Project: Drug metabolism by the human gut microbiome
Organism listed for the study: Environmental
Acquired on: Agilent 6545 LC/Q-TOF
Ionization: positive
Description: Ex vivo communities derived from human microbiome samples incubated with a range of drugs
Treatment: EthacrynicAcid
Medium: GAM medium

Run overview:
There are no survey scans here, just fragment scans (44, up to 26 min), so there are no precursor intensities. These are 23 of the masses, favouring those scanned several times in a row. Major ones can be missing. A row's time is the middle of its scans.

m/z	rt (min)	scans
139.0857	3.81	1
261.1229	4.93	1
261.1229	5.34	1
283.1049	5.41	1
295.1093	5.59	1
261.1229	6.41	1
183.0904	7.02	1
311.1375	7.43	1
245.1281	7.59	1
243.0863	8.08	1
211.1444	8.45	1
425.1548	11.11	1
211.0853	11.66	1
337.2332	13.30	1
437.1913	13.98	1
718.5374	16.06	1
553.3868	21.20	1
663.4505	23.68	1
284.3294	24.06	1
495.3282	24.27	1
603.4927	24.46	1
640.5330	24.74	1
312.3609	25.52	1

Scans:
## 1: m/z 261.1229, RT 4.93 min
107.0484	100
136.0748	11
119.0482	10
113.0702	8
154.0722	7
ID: [M+H]+ of C14H16N2O3. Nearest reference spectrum cyclo(tyrosyl-prolyl), O=C1NC(Cc2ccc(O)cc2)C(=O)N2CCCC12; the fit is partial, so an isomer is as likely.
Assigned peaks:
136.0748 = C8H10NO+ (loss of C6H7NO2)
119.0482 = C8H7O+ (loss of C6H10N2O2)
113.0702 = C5H9N2O+ (loss of C9H8O2)
107.0484 = C7H7O+ (loss of C7H10N2O2)

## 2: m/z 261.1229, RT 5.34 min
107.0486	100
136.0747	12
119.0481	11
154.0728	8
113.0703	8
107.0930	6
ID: Formula C14H16N2O3, ion [M+H]+. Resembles cyclo(tyrosyl-prolyl) (O=C1NC(Cc2ccc(O)cc2)C(=O)N2CCCC12) but not peak for peak; possibly an isomer.
Assigned peaks:
136.0747 = C8H10NO+ (loss of C6H7NO2)
119.0481 = C8H7O+ (loss of C6H10N2O2)
113.0703 = C5H9N2O+ (loss of C9H8O2)
107.0486 = C7H7O+ (loss of C7H10N2O2)

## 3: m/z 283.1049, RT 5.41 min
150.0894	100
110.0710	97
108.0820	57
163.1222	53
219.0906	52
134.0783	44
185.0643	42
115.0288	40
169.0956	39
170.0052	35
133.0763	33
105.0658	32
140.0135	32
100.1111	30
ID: Appears at about the same time as scan 2, and the two masses fit one molecule, C14H16N2O3, as [M+H]+ there and [M+Na]+ here. [M+Na]+ of C14H16N2O3; probably cyclo(tyrosyl-prolyl), O=C1NC(Cc2ccc(O)cc2)C(=O)N2CCCC12 or a near isomer. This ion alone may not settle the call. (p = 0.85).
Assigned peaks:
169.0956 = C8H13N2O2+ (loss of C6H3NaO)
163.1222 = C10H15N2+ (loss of C4HNaO3)
150.0894 = C9H12NO+ (loss of C5H4NNaO2)
133.0763 = C8H9N2+ (loss of C6H7NaO3)

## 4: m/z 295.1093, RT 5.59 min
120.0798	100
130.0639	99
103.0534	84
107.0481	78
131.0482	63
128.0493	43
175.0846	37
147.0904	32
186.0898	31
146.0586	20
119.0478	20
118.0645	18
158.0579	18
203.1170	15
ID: Likely formula C14H18N2O3S ([M+H]+, ion C14H19N2O3S+). (p = 0.99).
Assigned peaks:
203.1170 = C12H15N2O+ (loss of C2H4O2S)
186.0898 = C12H12NO+ (loss of C2H7NO2S)
175.0846 = C10H11N2O+ (loss of C4H8O2S)
158.0579 = C10H8NO+ (loss of C4H11NO2S)
147.0904 = C9H11N2+ (loss of C5H8O3S)
146.0586 = C9H8NO+ (loss of C5H11NO2S)
131.0482 = C9H7O+ (loss of C5H12N2O2S)
130.0639 = C9H8N+ (loss of C5H11NO3S)
128.0493 = C9H6N+ (loss of C5H13NO3S)
120.0798 = C8H10N+ (loss of C6H9NO3S)
119.0478 = C8H7O+ (loss of C6H12N2O2S)
118.0645 = C8H8N+ (loss of C6H11NO3S)
107.0481 = C7H7O+ (loss of C7H12N2O2S)
103.0534 = C8H7+ (loss of C6H12N2O3S)

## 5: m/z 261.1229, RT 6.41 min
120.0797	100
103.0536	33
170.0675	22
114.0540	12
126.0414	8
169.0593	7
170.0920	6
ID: Formula C14H16N2O3, ion [M+H]+. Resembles cyclo(Phe-4-Hyp) (O=C1NC(Cc2ccccc2)C(=O)N2CC(O)CC12) but not peak for peak; possibly an isomer.
Assigned peaks:
169.0593 = C7H9N2O3+ (loss of C7H8)
120.0797 = C8H10N+ (loss of C6H7NO3)
114.0540 = C5H8NO2+ (loss of C9H9NO)
103.0536 = C8H7+ (loss of C6H10N2O3)

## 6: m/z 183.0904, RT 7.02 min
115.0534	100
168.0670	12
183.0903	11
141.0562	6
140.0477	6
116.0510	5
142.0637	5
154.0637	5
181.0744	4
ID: Harman, C12H10N2, [M+H]+, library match (level 2). SMILES Cc1nccc2c1[nH]c1ccccc12.
Assigned peaks:
183.0903 = C12H11N2+ (precursor)
154.0637 = C11H8N+ (loss of CH3N)
142.0637 = C10H8N+ (loss of C2H3N)
140.0477 = C10H6N+ (loss of C2H5N)
115.0534 = C9H7+ (loss of C3H4N2)

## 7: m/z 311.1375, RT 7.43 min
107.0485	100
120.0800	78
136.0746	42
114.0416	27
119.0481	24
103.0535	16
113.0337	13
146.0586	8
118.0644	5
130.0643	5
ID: [M+H]+ of C18H18N2O3; a weak lead is cyclo(L-Tyr-Phe), O=C1NC(Cc2ccc(O)cc2)C(=O)NC1Cc1ccccc1 or something close to it. (p = 0.53).
Assigned peaks:
146.0586 = C9H8NO+ (loss of C9H11NO2)
136.0746 = C8H10NO+ (loss of C10H9NO2)
130.0643 = C9H8N+ (loss of C9H11NO3)
120.0800 = C8H10N+ (loss of C10H9NO3)
119.0481 = C8H7O+ (loss of C10H12N2O2)
118.0644 = C8H8N+ (loss of C10H11NO3)
113.0337 = C4H5N2O2+ (loss of C14H14O)
107.0485 = C7H7O+
103.0535 = C8H7+
Chance of each structure for C18H18N2O3 [M+H]+:
cyclo(L-Tyr-Phe), O=C1NC(Cc2ccc(O)cc2)C(=O)NC1Cc1ccccc1, p=0.44
none of these, p=0.56

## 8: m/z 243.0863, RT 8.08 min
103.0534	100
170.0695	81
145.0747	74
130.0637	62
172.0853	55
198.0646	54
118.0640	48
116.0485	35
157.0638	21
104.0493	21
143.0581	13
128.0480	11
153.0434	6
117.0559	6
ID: [M+H]+, C12H10N4O2, Cc1cc2nc3nc(O)nc(O)c3nc2cc1C, lumichrome [level 2].
Assigned peaks:
198.0646 = C11H8N3O+ (loss of CH3NO)
172.0853 = C10H10N3+ (loss of C2HNO2)
170.0695 = C10H8N3+ (loss of C2H3NO2)
145.0747 = C9H9N2+ (loss of C3H2N2O2)
143.0581 = C9H7N2+ (loss of C3H4N2O2)
130.0637 = C9H8N+ (loss of C3H3N3O2)
128.0480 = C9H6N+ (loss of C3H5N3O2)
118.0640 = C8H8N+ (loss of C4H3N3O2)
116.0485 = C8H6N+ (loss of C4H5N3O2)
104.0493 = C7H6N+ (loss of C5H5N3O2)
103.0534 = C8H7+ (loss of C4H4N4O2)

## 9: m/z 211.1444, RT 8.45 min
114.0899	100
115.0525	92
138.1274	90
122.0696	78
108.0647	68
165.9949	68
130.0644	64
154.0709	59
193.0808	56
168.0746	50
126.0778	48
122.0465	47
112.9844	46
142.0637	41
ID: [M+H]+ of C11H18N2O2; a weak lead is Cyclo(proline-leucine), CC(C)CC1NC(=O)C2CCCN2C1=O or something close to it. Much of the strong signal is not assigned to this ion.

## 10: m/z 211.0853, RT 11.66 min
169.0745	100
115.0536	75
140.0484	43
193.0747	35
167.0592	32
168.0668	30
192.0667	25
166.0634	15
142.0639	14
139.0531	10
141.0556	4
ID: Likely formula C13H10N2O ([M+H]+, ion C13H11N2O+). (p = 0.89).
Assigned peaks:
193.0747 = C13H9N2+ (loss of H2O)
169.0745 = C11H9N2+ (loss of C2H2O)
167.0592 = C11H7N2+ (loss of C2H4O)
166.0634 = C12H8N+ (loss of CH3NO)
142.0639 = C10H8N+ (loss of C3H3NO)
140.0484 = C10H6N+ (loss of C3H5NO)
139.0531 = C11H7+ (loss of C2H4N2O)
115.0536 = C9H7+ (loss of C4H4N2O)

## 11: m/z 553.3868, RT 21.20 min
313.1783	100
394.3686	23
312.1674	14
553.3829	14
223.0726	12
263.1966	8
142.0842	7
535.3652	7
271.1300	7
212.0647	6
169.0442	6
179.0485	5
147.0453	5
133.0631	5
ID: [M+Na]+ of C33H54O5; a weak lead is vitamin e succinate, Cc1c(C)c2c(c(C)c1OC(=O)CCC(=O)O)CCC(C)(CCCC(C)CCCC(C)CCCC(C)C)O2 or something close to it. (p = 0.58).
Assigned peaks:
553.3829 = C33H54NaO5+ (precursor)
313.1783 = C20H25O3+
179.0485 = C13H7O+
169.0442 = C6H10NaO4+
133.0631 = C9H9O+

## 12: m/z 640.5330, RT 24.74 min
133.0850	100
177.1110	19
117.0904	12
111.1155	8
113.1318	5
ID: [M+NH4]+ of C34H70O9; a weak lead is CCCCCCCCCCCCCCCCCCOCCOCCOCCOCCOCCOCCOCCOCCO or something close to it. (p = 0.66). Likely class: Organooxygen compounds.
Assigned peaks:
117.0904 = C6H13O2+
113.1318 = C8H17+
111.1155 = C8H15+

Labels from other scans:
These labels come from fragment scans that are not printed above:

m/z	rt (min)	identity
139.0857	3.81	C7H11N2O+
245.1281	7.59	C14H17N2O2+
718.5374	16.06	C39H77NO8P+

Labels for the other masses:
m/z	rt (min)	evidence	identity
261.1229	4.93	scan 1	tentatively cyclo(tyrosyl-prolyl) or an isomer, C14H16N2O3 [M+H]+
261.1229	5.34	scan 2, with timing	probably [M+H]+ of the molecule that gives 283.1049 (likely cyclo(tyrosyl-prolyl) or an isomer)
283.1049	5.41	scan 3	likely cyclo(tyrosyl-prolyl) or an isomer, C14H16N2O3 [M+Na]+
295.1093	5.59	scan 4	probably C14H18N2O3S [M+H]+
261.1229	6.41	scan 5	tentatively cyclo(Phe-4-Hyp) or an isomer, C14H16N2O3 [M+H]+
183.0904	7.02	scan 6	putatively Harman, C12H10N2 [M+H]+
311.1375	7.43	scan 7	tentatively cyclo(L-Tyr-Phe) or an isomer, C18H18N2O3 [M+H]+
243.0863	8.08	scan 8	putatively lumichrome, C12H10N4O2 [M+H]+
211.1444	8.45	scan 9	tentatively Cyclo(proline-leucine) or an isomer, C11H18N2O2 [M+H]+ (the spectrum may be mixed)
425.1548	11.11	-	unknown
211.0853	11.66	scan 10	probably C13H10N2O [M+H]+
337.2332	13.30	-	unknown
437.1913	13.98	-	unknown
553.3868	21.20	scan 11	tentatively vitamin e succinate or an isomer, C33H54O5 [M+Na]+
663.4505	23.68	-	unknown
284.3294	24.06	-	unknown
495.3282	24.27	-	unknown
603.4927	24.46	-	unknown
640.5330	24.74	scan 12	tentatively CCCCCCCCCCCCCCCCCCOCCOCCOCCOCCOCCOCCOCCOCCO or an isomer, C34H70O9 [M+NH4]+, usually a lab contaminant
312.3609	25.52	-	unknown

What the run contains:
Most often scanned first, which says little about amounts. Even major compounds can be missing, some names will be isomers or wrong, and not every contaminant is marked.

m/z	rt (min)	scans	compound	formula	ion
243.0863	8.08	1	putatively lumichrome	C12H10N4O2	[M+H]+
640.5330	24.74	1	tentatively CCCCCCCCCCCCCCCCCCOCCOCCOCCOCCOCCOCCOCCOCCO or an isomer, usually a lab contaminant	C34H70O9	[M+NH4]+
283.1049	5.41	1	likely cyclo(tyrosyl-prolyl) or an isomer	C14H16N2O3	[M+Na]+
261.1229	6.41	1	tentatively cyclo(Phe-4-Hyp) or an isomer	C14H16N2O3	[M+H]+
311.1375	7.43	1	tentatively cyclo(L-Tyr-Phe) or an isomer	C18H18N2O3	[M+H]+
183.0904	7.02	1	putatively Harman	C12H10N2	[M+H]+
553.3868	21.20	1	tentatively vitamin e succinate or an isomer	C33H54O5	[M+Na]+
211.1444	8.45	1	tentatively Cyclo(proline-leucine) or an isomer (the spectrum may be mixed)	C11H18N2O2	[M+H]+